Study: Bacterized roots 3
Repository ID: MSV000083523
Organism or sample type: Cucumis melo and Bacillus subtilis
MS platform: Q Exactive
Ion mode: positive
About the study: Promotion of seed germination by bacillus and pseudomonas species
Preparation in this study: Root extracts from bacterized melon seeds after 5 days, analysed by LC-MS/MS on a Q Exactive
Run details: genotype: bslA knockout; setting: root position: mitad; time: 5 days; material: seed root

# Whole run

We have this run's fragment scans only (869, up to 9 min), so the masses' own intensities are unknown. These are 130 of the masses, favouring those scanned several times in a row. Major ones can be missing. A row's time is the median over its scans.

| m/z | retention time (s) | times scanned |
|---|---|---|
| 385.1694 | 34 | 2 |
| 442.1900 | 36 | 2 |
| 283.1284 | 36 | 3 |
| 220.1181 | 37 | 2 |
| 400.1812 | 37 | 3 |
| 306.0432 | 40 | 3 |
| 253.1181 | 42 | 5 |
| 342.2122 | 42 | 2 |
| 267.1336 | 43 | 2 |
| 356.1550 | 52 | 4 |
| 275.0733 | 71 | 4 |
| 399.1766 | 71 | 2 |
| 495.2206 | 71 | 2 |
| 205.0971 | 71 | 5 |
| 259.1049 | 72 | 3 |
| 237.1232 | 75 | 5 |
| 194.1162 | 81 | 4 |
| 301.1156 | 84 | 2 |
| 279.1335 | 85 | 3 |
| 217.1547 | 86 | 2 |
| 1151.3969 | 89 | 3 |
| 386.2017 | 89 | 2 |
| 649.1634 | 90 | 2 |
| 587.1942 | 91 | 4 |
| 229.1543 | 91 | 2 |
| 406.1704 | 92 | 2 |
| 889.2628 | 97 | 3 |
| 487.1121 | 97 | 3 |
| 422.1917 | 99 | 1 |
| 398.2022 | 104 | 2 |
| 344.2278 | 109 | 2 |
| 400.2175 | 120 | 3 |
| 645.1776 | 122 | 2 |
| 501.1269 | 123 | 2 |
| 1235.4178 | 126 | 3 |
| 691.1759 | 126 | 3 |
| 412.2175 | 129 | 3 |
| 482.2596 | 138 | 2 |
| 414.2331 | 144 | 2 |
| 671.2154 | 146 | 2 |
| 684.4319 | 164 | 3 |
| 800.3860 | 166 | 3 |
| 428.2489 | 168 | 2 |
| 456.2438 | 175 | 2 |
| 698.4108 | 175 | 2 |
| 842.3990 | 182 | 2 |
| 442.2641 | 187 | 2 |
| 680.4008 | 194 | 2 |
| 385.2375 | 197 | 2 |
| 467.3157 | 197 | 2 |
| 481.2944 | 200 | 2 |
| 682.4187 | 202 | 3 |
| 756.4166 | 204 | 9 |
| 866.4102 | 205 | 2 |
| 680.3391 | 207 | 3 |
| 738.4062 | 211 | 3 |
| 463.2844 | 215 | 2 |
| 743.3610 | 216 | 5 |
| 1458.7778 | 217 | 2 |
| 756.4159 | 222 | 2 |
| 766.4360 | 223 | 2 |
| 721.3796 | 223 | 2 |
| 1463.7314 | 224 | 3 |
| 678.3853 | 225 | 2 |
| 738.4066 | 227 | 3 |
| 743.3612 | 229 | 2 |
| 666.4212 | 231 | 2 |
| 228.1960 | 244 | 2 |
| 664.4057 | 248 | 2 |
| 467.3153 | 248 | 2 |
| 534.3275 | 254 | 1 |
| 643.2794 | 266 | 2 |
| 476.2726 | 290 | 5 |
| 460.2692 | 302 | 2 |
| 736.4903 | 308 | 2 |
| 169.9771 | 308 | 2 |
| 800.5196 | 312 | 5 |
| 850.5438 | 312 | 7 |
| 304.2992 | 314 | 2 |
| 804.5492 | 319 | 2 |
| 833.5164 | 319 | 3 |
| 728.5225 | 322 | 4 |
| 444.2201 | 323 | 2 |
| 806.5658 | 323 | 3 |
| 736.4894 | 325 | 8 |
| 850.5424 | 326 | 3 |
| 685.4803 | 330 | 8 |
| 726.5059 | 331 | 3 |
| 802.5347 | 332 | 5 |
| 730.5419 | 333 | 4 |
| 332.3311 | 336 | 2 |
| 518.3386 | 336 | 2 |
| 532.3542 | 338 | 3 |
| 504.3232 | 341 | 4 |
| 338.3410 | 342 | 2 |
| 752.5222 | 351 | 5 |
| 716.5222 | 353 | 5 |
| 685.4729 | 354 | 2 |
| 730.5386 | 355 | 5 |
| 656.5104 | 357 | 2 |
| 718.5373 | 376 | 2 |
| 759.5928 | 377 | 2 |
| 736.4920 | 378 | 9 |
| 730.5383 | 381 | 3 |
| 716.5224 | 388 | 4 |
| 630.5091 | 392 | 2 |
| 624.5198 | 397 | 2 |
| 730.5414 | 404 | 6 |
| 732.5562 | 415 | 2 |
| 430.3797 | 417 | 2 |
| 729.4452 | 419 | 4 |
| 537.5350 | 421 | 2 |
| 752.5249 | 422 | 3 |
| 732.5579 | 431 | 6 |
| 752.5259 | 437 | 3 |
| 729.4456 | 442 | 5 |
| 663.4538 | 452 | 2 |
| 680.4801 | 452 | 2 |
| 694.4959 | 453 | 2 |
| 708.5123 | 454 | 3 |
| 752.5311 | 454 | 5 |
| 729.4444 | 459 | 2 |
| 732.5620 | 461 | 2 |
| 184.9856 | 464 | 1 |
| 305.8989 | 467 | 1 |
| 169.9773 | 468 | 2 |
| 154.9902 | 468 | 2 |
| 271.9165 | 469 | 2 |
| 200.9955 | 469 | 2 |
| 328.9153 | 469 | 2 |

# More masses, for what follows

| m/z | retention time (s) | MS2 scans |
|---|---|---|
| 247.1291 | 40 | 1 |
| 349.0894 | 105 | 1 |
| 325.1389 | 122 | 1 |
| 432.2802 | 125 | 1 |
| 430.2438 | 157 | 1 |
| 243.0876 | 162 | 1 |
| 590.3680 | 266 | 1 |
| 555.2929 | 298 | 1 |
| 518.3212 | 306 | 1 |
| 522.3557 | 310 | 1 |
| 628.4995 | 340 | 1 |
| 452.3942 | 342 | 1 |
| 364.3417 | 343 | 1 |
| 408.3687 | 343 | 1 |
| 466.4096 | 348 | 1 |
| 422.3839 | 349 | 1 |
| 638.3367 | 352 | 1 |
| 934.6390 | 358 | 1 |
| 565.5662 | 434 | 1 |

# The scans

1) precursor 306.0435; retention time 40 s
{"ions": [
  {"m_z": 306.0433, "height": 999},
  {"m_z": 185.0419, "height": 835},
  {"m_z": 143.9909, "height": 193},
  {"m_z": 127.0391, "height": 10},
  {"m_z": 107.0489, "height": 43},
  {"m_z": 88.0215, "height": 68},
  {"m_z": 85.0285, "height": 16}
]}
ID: [M+Na]+ of C9H17NO5S2, probably CN(C)C(=S)SC1OC(CO)C(O)C(O)C1O. Confidence 0.75.
Ranked candidates for C9H17NO5S2 [M+Na]+:
  CN(C)C(=S)SC1OC(CO)C(O)C(O)C1O (0.75)
  not listed (0.25)
Peaks:
  88.0215: C3H6NS+
  107.0489: C7H7O+
  143.9909: C3H7NNaS2+
  306.0433: C9H17NNaO5S2+ (precursor)

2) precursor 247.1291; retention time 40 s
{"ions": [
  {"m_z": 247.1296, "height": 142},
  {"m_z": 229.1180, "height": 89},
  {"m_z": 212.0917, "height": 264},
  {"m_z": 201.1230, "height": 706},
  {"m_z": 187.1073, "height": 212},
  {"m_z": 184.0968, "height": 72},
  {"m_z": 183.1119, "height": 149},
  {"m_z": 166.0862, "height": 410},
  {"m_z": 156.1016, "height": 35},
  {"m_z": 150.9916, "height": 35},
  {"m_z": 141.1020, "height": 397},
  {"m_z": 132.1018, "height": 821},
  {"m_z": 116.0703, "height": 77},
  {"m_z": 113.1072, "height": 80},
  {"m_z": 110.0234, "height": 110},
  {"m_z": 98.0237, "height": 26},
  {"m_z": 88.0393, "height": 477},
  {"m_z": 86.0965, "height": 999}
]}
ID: Level 2: aspartylleucine | C10H18N2O5 | [M+H]+ | CC(C)CC(NC(=O)C(N)CC(=O)O)C(=O)O No standard was run, so an isomer is possible.
Peaks:
  86.0965: C5H12N+
  88.0393: C3H6NO2+
  98.0237: C4H4NO2+
  110.0234: C5H4NO2+
  113.1072: C6H13N2+
  116.0703: C5H10NO2+
  132.1018: C6H14NO2+
  141.1020: C7H13N2O+
  156.1016: C8H14NO2+ (loss of C2H5NO3)
  166.0862: C9H12NO2+
  183.1119: C9H15N2O2+ (loss of CH2O2 + H2O)
  184.0968: C9H14NO3+ (loss of CH5NO2)
  187.1073: C8H15N2O3+ (loss of C2H4O2)
  201.1230: C9H17N2O3+ (loss of CH2O2)
  212.0917: C10H14NO4+ (loss of H2O + NH3)
  229.1180: C10H17N2O4+ (loss of H2O)
  247.1296: C10H19N2O5+ (precursor)

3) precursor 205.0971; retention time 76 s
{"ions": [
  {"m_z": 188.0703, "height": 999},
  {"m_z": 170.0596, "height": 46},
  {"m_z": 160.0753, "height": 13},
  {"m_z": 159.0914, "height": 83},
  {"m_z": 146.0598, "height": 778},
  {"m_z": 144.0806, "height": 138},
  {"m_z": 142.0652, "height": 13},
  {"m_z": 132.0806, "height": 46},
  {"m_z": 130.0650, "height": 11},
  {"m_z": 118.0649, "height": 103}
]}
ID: [M+H]+ of Tryptophan (C11H12N2O2); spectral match. c1ccc2[nH]cc(CC(N)C(=O)O)c2c1 The isomer O=C(O)CNCc1c[nH]c2ccccc12 fits about as well.
Peaks:
  118.0649: C8H8N+ (loss of C3H5NO2)
  130.0650: C9H8N+ (loss of C2H5NO2)
  132.0806: C9H10N+ (loss of C2H3NO2)
  142.0652: C10H8N+ (loss of CH5NO2)
  144.0806: C10H10N+ (loss of CH3NO2)
  146.0598: C9H8NO+ (loss of C2H5NO)
  159.0914: C10H11N2+ (loss of CH2O2)
  160.0753: C10H10NO+ (loss of CH3NO)
  170.0596: C11H8NO+ (loss of H2O + NH3)
  188.0703: C11H10NO2+ (loss of NH3)

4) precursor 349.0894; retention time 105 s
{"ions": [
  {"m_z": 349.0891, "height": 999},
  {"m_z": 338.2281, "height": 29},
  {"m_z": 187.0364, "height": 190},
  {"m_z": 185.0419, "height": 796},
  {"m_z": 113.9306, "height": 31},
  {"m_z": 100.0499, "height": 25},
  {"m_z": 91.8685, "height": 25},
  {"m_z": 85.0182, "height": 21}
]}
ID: Tentatively Coumaroyl Hexoside, O=C(C=Cc1ccc(O)cc1)OC1OC(CO)C(O)C(O)C1O or a related isomer (C15H18O8, [M+Na]+). Confidence 0.64.
Peaks:
  185.0419: C6H10NaO5+
  187.0364: C9H8NaO3+
  349.0891: C15H18NaO8+ (precursor)

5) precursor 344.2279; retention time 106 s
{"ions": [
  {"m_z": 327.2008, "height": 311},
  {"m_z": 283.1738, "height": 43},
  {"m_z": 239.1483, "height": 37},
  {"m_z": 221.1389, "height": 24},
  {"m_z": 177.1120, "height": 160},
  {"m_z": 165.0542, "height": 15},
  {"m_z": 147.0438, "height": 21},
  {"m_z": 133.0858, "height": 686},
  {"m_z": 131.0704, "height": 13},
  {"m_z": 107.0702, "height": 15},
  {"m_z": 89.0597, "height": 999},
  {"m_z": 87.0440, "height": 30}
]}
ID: C14H30O8, seen as [M+NH4]+; assigned to heptaethylene glycol, OCCOCCOCCOCCOCCOCCOCCO. Confidence 0.96. Likely class: Organooxygen compounds.
Ranked candidates for C14H30O8 [M+NH4]+:
  heptaethylene glycol, OCCOCCOCCOCCOCCOCCOCCO (0.96)
  not listed (0.04)
Peaks:
  89.0597: C4H9O2+ (*CCOCCO)
  133.0858: C6H13O3+ (*CCOCCOCCO)
  177.1120: C8H17O4+ (*CCOCCOCCOCCO)
  283.1738: C12H27O7+ (*OCCOCCOCCOCCOCCOCCO)
  327.2008: C14H31O8+ (loss of NH3)

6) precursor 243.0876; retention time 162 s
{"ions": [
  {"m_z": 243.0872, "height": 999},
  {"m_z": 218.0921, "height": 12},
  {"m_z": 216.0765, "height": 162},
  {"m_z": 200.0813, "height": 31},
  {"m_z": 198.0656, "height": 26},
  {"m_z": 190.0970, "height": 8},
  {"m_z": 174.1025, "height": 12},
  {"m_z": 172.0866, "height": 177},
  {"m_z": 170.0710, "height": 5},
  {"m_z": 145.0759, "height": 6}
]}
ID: Neutral formula C12H10N4O2 ([M+H]+); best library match lumichrome, SMILES Cc1cc2nc3nc(O)nc(O)c3nc2cc1C.
Peaks:
  172.0866: C10H10N3+ (loss of C2HNO2)
  198.0656: C11H8N3O+ (loss of CH3NO)
  200.0813: C11H10N3O+ (loss of HNCO)
  216.0765: C11H10N3O2+ (loss of HCN)
  243.0872: C12H11N4O2+ (precursor)

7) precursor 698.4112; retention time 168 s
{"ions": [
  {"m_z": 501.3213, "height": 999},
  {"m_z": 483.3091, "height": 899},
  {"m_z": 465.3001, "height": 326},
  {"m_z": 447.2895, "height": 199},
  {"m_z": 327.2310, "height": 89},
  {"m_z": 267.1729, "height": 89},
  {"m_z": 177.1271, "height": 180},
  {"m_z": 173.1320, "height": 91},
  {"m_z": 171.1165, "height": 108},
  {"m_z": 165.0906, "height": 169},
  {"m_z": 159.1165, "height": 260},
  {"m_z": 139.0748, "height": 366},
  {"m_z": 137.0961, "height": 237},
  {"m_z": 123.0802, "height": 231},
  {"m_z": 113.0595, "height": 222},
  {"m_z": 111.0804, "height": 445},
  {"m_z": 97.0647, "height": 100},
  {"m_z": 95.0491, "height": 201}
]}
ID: Tentatively CC(C)(O)C=CC(=O)C(C)(O)C1C(O)CC2(C)C3CC=C4C(CC(OC5OC(CO)C(O)C(O)C5O)C(O)C4(C)C)C3(C)C(=O)CC12C or a related isomer (C36H56O12, [M+NH4]+). Confidence 0.51.
Peaks:
  95.0491: C6H7O+
  97.0647: C6H9O+
  111.0804: C7H11O+
  113.0595: C6H9O2+
  123.0802: C8H11O+
  137.0961: C9H13O+
  139.0748: C8H11O2+
  159.1165: C12H15+
  165.0906: C10H13O2+
  171.1165: C13H15+
  173.1320: C13H17+
  177.1271: C12H17O+
  327.2310: C22H31O2+
  501.3213: C30H45O6+

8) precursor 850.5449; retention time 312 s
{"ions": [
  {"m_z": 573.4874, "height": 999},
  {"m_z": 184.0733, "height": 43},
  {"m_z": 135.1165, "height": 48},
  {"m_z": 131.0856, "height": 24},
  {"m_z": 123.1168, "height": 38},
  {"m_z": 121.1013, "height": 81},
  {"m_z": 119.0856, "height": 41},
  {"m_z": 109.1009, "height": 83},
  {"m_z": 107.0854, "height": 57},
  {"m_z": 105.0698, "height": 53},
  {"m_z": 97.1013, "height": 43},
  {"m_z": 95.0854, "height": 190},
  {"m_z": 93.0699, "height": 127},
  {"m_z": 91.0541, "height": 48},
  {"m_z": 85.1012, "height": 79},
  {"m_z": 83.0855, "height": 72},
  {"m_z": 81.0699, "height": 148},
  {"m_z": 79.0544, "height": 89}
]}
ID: PI 34:3, C43H77O13P, [M+NH4]+; phosphatidylinositol by its class-specific fragments.
Peaks:
  79.0544: C6H7+
  81.0699: C6H9+
  83.0855: C6H11+
  85.1012: C6H13+
  91.0541: C7H7+
  93.0699: C7H9+
  95.0854: C7H11+
  97.1013: C7H13+
  105.0698: C8H9+
  107.0854: C8H11+
  109.1009: C8H13+
  119.0856: C9H11+
  121.1013: C9H13+
  135.1165: C10H15+
  573.4874: C37H65O4+

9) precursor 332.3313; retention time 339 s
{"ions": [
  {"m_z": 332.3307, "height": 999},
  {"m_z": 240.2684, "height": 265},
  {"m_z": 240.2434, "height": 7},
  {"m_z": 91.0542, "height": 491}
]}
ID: [M]+ of C23H42N: Benzyl-dimethyl-tetradecylammonium, CCCCCCCCCCCCCC[N+](C)(C)Cc1ccccc1, or an isomer much like it. Confidence 0.97. Likely class: Benzene and substituted derivatives.
Peaks:
  91.0542: C7H7+
  240.2684: C16H34N+ (loss of C7H8)
  332.3307: C23H42N+ (precursor)

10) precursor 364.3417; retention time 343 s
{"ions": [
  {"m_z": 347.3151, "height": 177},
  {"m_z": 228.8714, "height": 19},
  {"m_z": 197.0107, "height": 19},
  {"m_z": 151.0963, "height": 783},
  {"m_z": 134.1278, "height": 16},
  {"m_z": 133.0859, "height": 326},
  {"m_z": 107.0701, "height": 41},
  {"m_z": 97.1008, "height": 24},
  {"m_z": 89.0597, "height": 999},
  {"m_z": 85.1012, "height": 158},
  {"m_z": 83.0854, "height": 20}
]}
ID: Tentatively 2-[2-(2-tetradecoxyethoxy)ethoxy]ethanol, CCCCCCCCCCCCCCOCCOCCOCCO or a related isomer (C20H42O4, [M+NH4]+). Confidence 0.61.
Peaks:
  85.1012: C6H13+
  107.0701: C4H11O3+
  151.0963: C6H15O4+
  347.3151: C20H43O4+ (loss of NH3)

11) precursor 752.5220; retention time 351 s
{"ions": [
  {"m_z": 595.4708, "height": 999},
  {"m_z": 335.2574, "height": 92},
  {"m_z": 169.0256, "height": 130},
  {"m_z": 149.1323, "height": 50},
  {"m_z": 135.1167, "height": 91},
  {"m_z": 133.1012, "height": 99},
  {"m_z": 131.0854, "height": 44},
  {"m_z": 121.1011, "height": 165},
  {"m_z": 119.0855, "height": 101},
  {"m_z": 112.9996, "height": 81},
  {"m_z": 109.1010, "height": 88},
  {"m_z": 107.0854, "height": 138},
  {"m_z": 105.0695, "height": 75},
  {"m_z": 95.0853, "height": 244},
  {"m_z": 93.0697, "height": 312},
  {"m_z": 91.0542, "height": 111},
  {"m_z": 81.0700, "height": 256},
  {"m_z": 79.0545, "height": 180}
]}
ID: Tentatively CCC=CCC=CCC=CCC=CCCCCC(=O)OC(COC(=O)CCCCCCCC=CCC=CCCCCCC)COP(=O)(O)OCC or a related isomer (C42H71O8P, [M+NH4]+). Confidence 0.52.
Peaks:
  79.0545: C6H7+
  81.0700: C6H9+
  91.0542: C7H7+
  93.0697: C7H9+
  95.0853: C7H11+
  105.0695: C8H9+
  107.0854: C8H11+
  109.1010: C8H13+
  112.9996: CH6O4P+
  119.0855: C9H11+
  121.1011: C9H13+
  131.0854: C10H11+
  133.1012: C10H13+
  135.1167: C10H15+
  149.1323: C11H17+
  169.0256: C4H10O5P+
  335.2574: C21H35O3+

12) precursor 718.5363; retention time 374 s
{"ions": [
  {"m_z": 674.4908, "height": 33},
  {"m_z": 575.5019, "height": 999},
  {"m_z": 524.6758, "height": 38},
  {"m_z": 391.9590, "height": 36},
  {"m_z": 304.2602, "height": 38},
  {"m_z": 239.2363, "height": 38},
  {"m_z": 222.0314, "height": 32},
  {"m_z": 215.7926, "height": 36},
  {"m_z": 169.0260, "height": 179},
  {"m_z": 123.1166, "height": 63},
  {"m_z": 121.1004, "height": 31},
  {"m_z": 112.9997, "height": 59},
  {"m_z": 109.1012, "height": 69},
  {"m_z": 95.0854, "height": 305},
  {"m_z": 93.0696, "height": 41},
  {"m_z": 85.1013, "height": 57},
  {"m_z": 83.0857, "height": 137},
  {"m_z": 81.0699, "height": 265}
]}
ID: Tentatively 1-palmitoyl-2-linoleoyl-glycero-3-phosphoethanol, CCCCCC=CCC=CCCCCCCCC(=O)OC(COC(=O)CCCCCCCCCCCCCCC)COP(=O)(O)OCC or a related isomer (C39H73O8P, [M+NH4]+). Confidence 0.64.
Peaks:
  81.0699: C6H9+
  83.0857: C6H11+
  85.1013: C6H13+
  93.0696: C7H9+
  95.0854: C7H11+
  109.1012: C8H13+
  112.9997: CH6O4P+
  123.1166: C9H15+
  169.0260: C4H10O5P+
  575.5019: C37H67O4+

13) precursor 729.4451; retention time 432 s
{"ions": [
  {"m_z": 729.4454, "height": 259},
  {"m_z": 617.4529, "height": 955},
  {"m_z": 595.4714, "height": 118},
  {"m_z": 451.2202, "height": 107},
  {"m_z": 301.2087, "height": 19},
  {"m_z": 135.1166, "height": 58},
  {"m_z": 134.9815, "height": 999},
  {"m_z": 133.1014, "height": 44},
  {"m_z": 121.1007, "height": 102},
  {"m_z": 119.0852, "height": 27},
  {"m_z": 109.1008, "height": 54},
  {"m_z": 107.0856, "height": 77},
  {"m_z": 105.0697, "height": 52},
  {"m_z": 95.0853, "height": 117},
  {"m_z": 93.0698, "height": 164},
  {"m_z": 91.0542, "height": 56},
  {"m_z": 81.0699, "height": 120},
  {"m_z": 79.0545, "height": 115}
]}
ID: Likely CCC=CCC=CCC=CCCCCCCCC(=O)OCC(COP(=O)(O)OC)OC(=O)CCCCCCCC=CCC=CCC=CCC or a close isomer (C40H67O8P, [M+Na]+). A better scan would help confirm this. Confidence 0.86.
Ranked candidates for C40H67O8P [M+Na]+:
  CCC=CCC=CCC=CCCCCCCCC(=O)OCC(COP(=O)(O)OC)OC(=O)CCCCCCCC=CCC=CCC=CCC (0.42)
  CCC=CCC=CCC=CCC=CCCCCCCC(=O)OC(COC(=O)CCCCCCCC=CCC=CCCC)COP(=O)(O)OC (0.06)
  not listed (0.52)
Peaks:
  79.0545: C6H7+
  81.0699: C6H9+
  91.0542: C7H7+
  93.0698: C7H9+
  95.0853: C7H11+
  105.0697: C8H9+
  107.0856: C8H11+
  109.1008: C8H13+
  121.1007: C9H13+
  133.1014: C10H13+
  134.9815: CH5NaO4P+
  135.1166: C10H15+
  451.2202: C22H37NaO6P+
  729.4454: C40H67NaO8P+ (precursor)

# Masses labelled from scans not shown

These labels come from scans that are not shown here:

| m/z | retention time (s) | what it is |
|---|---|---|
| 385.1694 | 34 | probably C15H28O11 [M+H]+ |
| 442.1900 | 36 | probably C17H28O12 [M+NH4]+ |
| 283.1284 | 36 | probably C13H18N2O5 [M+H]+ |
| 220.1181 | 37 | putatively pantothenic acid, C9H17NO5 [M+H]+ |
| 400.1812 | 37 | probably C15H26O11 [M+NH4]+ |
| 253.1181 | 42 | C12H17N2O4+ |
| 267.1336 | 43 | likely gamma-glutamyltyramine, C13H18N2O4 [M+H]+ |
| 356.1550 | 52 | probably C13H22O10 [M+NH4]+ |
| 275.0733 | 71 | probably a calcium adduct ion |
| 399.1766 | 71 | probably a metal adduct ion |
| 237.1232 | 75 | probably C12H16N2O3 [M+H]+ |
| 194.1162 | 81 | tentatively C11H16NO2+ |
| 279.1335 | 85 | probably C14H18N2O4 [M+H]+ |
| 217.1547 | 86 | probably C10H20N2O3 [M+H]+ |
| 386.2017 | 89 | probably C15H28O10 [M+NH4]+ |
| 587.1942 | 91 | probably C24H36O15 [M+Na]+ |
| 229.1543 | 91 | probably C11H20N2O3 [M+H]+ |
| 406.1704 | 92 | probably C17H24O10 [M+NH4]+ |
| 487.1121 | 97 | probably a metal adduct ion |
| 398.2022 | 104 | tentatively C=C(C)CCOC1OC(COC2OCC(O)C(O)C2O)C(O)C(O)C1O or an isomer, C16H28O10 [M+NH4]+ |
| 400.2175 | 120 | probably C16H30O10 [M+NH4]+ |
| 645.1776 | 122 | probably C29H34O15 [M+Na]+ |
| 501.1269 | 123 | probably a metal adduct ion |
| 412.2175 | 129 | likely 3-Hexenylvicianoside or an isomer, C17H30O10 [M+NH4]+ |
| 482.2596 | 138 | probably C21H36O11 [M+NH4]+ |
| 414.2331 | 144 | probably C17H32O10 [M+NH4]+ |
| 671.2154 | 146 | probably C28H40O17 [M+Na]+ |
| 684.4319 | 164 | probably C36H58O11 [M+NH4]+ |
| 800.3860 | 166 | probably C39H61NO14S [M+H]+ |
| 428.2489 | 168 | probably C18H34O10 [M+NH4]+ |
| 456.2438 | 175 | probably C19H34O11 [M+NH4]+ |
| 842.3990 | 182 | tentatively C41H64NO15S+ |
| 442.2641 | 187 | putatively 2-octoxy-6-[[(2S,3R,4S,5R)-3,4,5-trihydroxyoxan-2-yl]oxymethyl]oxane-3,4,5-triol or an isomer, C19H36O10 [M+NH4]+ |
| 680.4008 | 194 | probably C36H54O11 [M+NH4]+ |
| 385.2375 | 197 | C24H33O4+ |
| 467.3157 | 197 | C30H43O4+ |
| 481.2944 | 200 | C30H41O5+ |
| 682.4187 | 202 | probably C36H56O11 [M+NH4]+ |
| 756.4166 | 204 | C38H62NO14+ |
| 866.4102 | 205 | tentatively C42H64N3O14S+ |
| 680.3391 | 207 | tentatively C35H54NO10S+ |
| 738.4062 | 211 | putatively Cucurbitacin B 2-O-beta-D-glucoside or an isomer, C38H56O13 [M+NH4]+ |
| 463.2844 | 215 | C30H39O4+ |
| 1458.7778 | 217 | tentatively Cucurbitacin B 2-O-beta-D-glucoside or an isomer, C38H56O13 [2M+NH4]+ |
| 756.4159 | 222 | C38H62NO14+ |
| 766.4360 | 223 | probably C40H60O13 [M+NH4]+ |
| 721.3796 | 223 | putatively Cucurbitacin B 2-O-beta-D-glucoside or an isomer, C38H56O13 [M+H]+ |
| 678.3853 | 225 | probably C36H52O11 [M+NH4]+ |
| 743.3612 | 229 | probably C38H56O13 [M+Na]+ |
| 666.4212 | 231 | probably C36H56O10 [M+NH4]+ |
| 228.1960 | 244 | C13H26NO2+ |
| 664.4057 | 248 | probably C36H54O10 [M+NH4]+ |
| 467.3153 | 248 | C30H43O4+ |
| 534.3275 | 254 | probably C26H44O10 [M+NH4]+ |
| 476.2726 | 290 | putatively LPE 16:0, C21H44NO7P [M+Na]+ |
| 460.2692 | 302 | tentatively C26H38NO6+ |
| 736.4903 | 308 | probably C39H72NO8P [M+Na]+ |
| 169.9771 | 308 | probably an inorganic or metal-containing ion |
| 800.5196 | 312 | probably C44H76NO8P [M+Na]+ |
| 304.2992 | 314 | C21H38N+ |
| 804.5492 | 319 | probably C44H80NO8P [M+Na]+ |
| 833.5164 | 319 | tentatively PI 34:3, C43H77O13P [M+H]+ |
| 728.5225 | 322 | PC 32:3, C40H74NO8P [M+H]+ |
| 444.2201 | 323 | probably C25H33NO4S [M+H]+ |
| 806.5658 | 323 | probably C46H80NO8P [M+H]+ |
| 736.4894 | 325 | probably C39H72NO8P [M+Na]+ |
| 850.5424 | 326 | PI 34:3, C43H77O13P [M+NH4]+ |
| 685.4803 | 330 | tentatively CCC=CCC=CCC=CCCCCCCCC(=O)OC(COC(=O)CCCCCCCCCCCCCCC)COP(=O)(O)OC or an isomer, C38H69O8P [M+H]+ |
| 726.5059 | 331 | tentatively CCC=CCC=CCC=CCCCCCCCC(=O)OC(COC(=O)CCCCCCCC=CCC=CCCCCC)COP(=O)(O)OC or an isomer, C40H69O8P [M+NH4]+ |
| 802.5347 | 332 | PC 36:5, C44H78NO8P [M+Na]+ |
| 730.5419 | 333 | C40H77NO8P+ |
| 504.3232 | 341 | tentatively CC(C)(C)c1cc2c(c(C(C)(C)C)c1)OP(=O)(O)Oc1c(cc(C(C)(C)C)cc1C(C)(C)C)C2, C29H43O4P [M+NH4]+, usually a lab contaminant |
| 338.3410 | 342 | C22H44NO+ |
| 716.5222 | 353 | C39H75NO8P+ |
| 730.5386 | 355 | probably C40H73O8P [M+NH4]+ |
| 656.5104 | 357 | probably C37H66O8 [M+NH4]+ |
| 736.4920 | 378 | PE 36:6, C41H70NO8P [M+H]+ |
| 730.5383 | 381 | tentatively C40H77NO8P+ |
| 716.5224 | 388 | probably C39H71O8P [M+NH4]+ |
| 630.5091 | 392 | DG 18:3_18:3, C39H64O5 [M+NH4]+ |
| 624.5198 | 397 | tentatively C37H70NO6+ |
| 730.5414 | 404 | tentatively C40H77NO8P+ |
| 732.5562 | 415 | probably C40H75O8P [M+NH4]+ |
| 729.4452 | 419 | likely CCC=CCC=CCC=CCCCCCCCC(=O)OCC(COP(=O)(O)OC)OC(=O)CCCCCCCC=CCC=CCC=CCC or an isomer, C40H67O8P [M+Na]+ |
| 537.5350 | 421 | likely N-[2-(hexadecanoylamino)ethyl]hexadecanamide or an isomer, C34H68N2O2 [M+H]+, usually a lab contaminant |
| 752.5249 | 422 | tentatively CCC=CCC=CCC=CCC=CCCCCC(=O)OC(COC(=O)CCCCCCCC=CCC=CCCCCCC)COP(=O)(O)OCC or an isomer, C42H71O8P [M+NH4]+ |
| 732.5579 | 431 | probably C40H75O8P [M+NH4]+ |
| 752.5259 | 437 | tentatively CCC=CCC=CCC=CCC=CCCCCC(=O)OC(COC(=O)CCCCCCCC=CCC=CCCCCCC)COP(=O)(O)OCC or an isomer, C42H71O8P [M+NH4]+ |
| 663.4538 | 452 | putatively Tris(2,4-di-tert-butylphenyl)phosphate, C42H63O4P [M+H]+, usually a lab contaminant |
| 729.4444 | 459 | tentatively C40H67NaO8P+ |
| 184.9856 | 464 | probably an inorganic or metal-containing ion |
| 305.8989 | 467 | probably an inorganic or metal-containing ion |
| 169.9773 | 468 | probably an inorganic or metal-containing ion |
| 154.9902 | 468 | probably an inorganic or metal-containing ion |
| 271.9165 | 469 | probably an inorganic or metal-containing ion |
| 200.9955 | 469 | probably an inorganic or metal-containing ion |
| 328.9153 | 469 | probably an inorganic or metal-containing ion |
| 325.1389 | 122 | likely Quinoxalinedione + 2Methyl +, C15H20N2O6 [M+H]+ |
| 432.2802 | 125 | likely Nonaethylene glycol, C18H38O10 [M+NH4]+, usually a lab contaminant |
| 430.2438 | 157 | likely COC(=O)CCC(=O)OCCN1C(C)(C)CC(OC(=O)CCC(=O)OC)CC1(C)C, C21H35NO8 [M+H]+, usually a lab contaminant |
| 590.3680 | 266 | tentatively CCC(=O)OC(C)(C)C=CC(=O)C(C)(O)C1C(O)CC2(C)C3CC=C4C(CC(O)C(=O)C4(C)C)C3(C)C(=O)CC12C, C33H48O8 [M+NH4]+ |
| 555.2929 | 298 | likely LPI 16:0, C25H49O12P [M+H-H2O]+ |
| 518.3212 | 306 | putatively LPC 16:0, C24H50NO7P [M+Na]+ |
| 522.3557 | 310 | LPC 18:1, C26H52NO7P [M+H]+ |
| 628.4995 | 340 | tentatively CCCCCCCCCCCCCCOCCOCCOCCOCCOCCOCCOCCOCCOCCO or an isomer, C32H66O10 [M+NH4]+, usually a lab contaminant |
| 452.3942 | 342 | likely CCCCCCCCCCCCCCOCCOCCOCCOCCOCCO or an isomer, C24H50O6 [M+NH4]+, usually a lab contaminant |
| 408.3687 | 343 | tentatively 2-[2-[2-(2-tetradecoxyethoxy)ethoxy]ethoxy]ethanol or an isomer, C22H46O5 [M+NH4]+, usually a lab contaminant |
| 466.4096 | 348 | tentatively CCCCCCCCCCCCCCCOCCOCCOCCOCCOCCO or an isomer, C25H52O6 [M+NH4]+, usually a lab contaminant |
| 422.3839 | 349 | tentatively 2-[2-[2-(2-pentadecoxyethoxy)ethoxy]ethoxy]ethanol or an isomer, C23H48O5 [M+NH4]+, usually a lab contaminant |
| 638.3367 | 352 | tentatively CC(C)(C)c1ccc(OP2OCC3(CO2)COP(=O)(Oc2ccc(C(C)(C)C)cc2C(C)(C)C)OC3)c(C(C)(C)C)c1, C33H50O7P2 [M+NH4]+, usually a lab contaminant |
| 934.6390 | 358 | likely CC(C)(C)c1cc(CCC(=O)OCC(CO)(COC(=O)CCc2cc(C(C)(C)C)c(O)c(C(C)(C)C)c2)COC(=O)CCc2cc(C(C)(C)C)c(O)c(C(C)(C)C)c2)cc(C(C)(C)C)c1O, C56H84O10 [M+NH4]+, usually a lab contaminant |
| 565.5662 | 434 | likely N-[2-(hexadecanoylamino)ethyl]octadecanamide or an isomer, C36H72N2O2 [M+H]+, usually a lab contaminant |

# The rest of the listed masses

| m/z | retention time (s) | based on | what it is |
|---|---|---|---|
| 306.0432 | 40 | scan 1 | likely CN(C)C(=S)SC1OC(CO)C(O)C(O)C1O, C9H17NO5S2 [M+Na]+ |
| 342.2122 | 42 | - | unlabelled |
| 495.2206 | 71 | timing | probably [2M+Na]+ of the molecule that gives 237.1232 (C12H16N2O3) |
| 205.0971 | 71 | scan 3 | putatively Tryptophan or an isomer, C11H12N2O2 [M+H]+ |
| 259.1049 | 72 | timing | probably [M+Na]+ of the molecule that gives 237.1232 (C12H16N2O3) |
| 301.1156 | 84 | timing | probably [M+Na]+ of the molecule that gives 279.1335 (C14H18N2O4) |
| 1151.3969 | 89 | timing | probably [2M+Na]+ of the molecule that gives 587.1942 (C24H36O15) |
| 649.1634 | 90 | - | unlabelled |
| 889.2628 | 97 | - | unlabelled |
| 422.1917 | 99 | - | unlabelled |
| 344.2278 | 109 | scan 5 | heptaethylene glycol, C14H30O8 [M+NH4]+, usually a lab contaminant |
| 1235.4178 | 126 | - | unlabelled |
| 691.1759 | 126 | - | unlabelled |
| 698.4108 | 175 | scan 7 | tentatively CC(C)(O)C=CC(=O)C(C)(O)C1C(O)CC2(C)C3CC=C4C(CC(OC5OC(CO)C(O)C(O)C5O)C(O)C4(C)C)C3(C)C(=O)CC12C or an isomer, C36H56O12 [M+NH4]+ |
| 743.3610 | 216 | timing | probably [M+Na]+ of the molecule that gives 738.4062 (putatively Cucurbitacin B 2-O-beta-D-glucoside or an isomer) |
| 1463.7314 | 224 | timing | probably [2M+Na]+ of the molecule that gives 721.3796 (putatively Cucurbitacin B 2-O-beta-D-glucoside or an isomer) |
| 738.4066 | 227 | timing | probably [M+NH4]+ of the molecule that gives 721.3796 (putatively Cucurbitacin B 2-O-beta-D-glucoside or an isomer) |
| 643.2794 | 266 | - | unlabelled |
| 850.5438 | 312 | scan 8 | PI 34:3, C43H77O13P [M+NH4]+ |
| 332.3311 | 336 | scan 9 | Benzyl-dimethyl-tetradecylammonium or an isomer, C23H42N [M]+, usually a lab contaminant |
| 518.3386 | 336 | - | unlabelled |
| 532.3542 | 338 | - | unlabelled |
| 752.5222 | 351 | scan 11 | tentatively CCC=CCC=CCC=CCC=CCCCCC(=O)OC(COC(=O)CCCCCCCC=CCC=CCCCCCC)COP(=O)(O)OCC or an isomer, C42H71O8P [M+NH4]+ |
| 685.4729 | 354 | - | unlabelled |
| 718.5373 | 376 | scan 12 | tentatively 1-palmitoyl-2-linoleoyl-glycero-3-phosphoethanol or an isomer, C39H73O8P [M+NH4]+ |
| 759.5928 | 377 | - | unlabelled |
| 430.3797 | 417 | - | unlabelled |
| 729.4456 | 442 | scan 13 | likely CCC=CCC=CCC=CCCCCCCCC(=O)OCC(COP(=O)(O)OC)OC(=O)CCCCCCCC=CCC=CCC=CCC or an isomer, C40H67O8P [M+Na]+ |
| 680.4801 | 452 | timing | probably [M+NH4]+ of the molecule that gives 663.4538 (putatively Tris(2,4-di-tert-butylphenyl)phosphate), usually a lab contaminant |
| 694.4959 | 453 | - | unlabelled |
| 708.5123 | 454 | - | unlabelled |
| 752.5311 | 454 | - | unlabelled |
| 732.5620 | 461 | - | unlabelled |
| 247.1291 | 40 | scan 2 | putatively aspartylleucine or an isomer, C10H18N2O5 [M+H]+ |
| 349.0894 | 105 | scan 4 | tentatively Coumaroyl Hexoside or an isomer, C15H18O8 [M+Na]+ |
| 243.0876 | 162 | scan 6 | putatively lumichrome, C12H10N4O2 [M+H]+ |
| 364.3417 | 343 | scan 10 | tentatively 2-[2-(2-tetradecoxyethoxy)ethoxy]ethanol or an isomer, C20H42O4 [M+NH4]+, usually a lab contaminant |

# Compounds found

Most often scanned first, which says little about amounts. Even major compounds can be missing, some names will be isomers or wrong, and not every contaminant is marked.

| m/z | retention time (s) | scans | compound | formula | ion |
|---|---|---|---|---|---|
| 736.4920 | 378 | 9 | PE 36:6 | C41H70NO8P | [M+H]+ |
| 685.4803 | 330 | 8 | tentatively CCC=CCC=CCC=CCCCCCCCC(=O)OC(COC(=O)CCCCCCCCCCCCCCC)COP(=O)(O)OC or an isomer | C38H69O8P | [M+H]+ |
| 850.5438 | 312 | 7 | PI 34:3 | C43H77O13P | [M+NH4]+ |
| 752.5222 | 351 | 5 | tentatively CCC=CCC=CCC=CCC=CCCCCC(=O)OC(COC(=O)CCCCCCCC=CCC=CCCCCCC)COP(=O)(O)OCC or an isomer | C42H71O8P | [M+NH4]+ |
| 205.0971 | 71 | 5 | putatively Tryptophan or an isomer | C11H12N2O2 | [M+H]+ |
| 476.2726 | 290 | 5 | putatively LPE 16:0 | C21H44NO7P | [M+Na]+ |
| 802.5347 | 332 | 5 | PC 36:5 | C44H78NO8P | [M+Na]+ |
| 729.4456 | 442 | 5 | likely CCC=CCC=CCC=CCCCCCCCC(=O)OCC(COP(=O)(O)OC)OC(=O)CCCCCCCC=CCC=CCC=CCC or an isomer | C40H67O8P | [M+Na]+ |
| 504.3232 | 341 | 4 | tentatively CC(C)(C)c1cc2c(c(C(C)(C)C)c1)OP(=O)(O)Oc1c(cc(C(C)(C)C)cc1C(C)(C)C)C2, usually a lab contaminant | C29H43O4P | [M+NH4]+ |
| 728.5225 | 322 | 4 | PC 32:3 | C40H74NO8P | [M+H]+ |
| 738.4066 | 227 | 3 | putatively Cucurbitacin B 2-O-beta-D-glucoside or an isomer | C38H56O13 | probably [M+NH4]+ |
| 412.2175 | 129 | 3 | likely 3-Hexenylvicianoside or an isomer | C17H30O10 | [M+NH4]+ |
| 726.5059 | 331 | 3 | tentatively CCC=CCC=CCC=CCCCCCCCC(=O)OC(COC(=O)CCCCCCCC=CCC=CCCCCC)COP(=O)(O)OC or an isomer | C40H69O8P | [M+NH4]+ |
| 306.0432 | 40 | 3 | likely CN(C)C(=S)SC1OC(CO)C(O)C(O)C1O | C9H17NO5S2 | [M+Na]+ |
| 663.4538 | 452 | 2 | putatively Tris(2,4-di-tert-butylphenyl)phosphate, usually a lab contaminant | C42H63O4P | [M+H]+ |
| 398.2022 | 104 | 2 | tentatively C=C(C)CCOC1OC(COC2OCC(O)C(O)C2O)C(O)C(O)C1O or an isomer | C16H28O10 | [M+NH4]+ |
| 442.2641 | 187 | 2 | putatively 2-octoxy-6-[[(2S,3R,4S,5R)-3,4,5-trihydroxyoxan-2-yl]oxymethyl]oxane-3,4,5-triol or an isomer | C19H36O10 | [M+NH4]+ |
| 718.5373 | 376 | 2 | tentatively 1-palmitoyl-2-linoleoyl-glycero-3-phosphoethanol or an isomer | C39H73O8P | [M+NH4]+ |
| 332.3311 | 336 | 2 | Benzyl-dimethyl-tetradecylammonium or an isomer, usually a lab contaminant | C23H42N | [M]+ |
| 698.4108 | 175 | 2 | tentatively CC(C)(O)C=CC(=O)C(C)(O)C1C(O)CC2(C)C3CC=C4C(CC(OC5OC(CO)C(O)C(O)C5O)C(O)C4(C)C)C3(C)C(=O)CC12C or an isomer | C36H56O12 | [M+NH4]+ |
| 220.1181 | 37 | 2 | putatively pantothenic acid | C9H17NO5 | [M+H]+ |
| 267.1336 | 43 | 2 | likely gamma-glutamyltyramine | C13H18N2O4 | [M+H]+ |
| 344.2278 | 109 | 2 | heptaethylene glycol, usually a lab contaminant | C14H30O8 | [M+NH4]+ |
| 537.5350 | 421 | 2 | likely N-[2-(hexadecanoylamino)ethyl]hexadecanamide or an isomer, usually a lab contaminant | C34H68N2O2 | [M+H]+ |
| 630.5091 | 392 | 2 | DG 18:3_18:3 | C39H64O5 | [M+NH4]+ |
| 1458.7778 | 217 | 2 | tentatively Cucurbitacin B 2-O-beta-D-glucoside or an isomer | C38H56O13 | [2M+NH4]+ |
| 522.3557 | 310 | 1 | LPC 18:1 | C26H52NO7P | [M+H]+ |
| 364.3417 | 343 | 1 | tentatively 2-[2-(2-tetradecoxyethoxy)ethoxy]ethanol or an isomer, usually a lab contaminant | C20H42O4 | [M+NH4]+ |
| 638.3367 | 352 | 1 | tentatively CC(C)(C)c1ccc(OP2OCC3(CO2)COP(=O)(Oc2ccc(C(C)(C)C)cc2C(C)(C)C)OC3)c(C(C)(C)C)c1, usually a lab contaminant | C33H50O7P2 | [M+NH4]+ |
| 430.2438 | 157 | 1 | likely COC(=O)CCC(=O)OCCN1C(C)(C)CC(OC(=O)CCC(=O)OC)CC1(C)C, usually a lab contaminant | C21H35NO8 | [M+H]+ |
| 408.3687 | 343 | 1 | tentatively 2-[2-[2-(2-tetradecoxyethoxy)ethoxy]ethoxy]ethanol or an isomer, usually a lab contaminant | C22H46O5 | [M+NH4]+ |
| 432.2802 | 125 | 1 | likely Nonaethylene glycol, usually a lab contaminant | C18H38O10 | [M+NH4]+ |
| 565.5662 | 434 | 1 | likely N-[2-(hexadecanoylamino)ethyl]octadecanamide or an isomer, usually a lab contaminant | C36H72N2O2 | [M+H]+ |
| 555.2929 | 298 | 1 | likely LPI 16:0 | C25H49O12P | [M+H-H2O]+ |
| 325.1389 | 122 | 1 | likely Quinoxalinedione + 2Methyl + | C15H20N2O6 | [M+H]+ |
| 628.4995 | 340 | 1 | tentatively CCCCCCCCCCCCCCOCCOCCOCCOCCOCCOCCOCCOCCOCCO or an isomer, usually a lab contaminant | C32H66O10 | [M+NH4]+ |
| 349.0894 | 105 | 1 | tentatively Coumaroyl Hexoside or an isomer | C15H18O8 | [M+Na]+ |
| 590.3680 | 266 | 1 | tentatively CCC(=O)OC(C)(C)C=CC(=O)C(C)(O)C1C(O)CC2(C)C3CC=C4C(CC(O)C(=O)C4(C)C)C3(C)C(=O)CC12C | C33H48O8 | [M+NH4]+ |
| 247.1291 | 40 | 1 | putatively aspartylleucine or an isomer | C10H18N2O5 | [M+H]+ |
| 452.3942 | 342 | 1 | likely CCCCCCCCCCCCCCOCCOCCOCCOCCOCCO or an isomer, usually a lab contaminant | C24H50O6 | [M+NH4]+ |
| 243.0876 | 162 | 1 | putatively lumichrome | C12H10N4O2 | [M+H]+ |
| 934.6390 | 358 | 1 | likely CC(C)(C)c1cc(CCC(=O)OCC(CO)(COC(=O)CCc2cc(C(C)(C)C)c(O)c(C(C)(C)C)c2)COC(=O)CCc2cc(C(C)(C)C)c(O)c(C(C)(C)C)c2)cc(C(C)(C)C)c1O, usually a lab contaminant | C56H84O10 | [M+NH4]+ |
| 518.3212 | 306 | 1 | putatively LPC 16:0 | C24H50NO7P | [M+Na]+ |
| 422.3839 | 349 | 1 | tentatively 2-[2-[2-(2-pentadecoxyethoxy)ethoxy]ethoxy]ethanol or an isomer, usually a lab contaminant | C23H48O5 | [M+NH4]+ |
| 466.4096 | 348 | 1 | tentatively CCCCCCCCCCCCCCCOCCOCCOCCOCCOCCO or an isomer, usually a lab contaminant | C25H52O6 | [M+NH4]+ |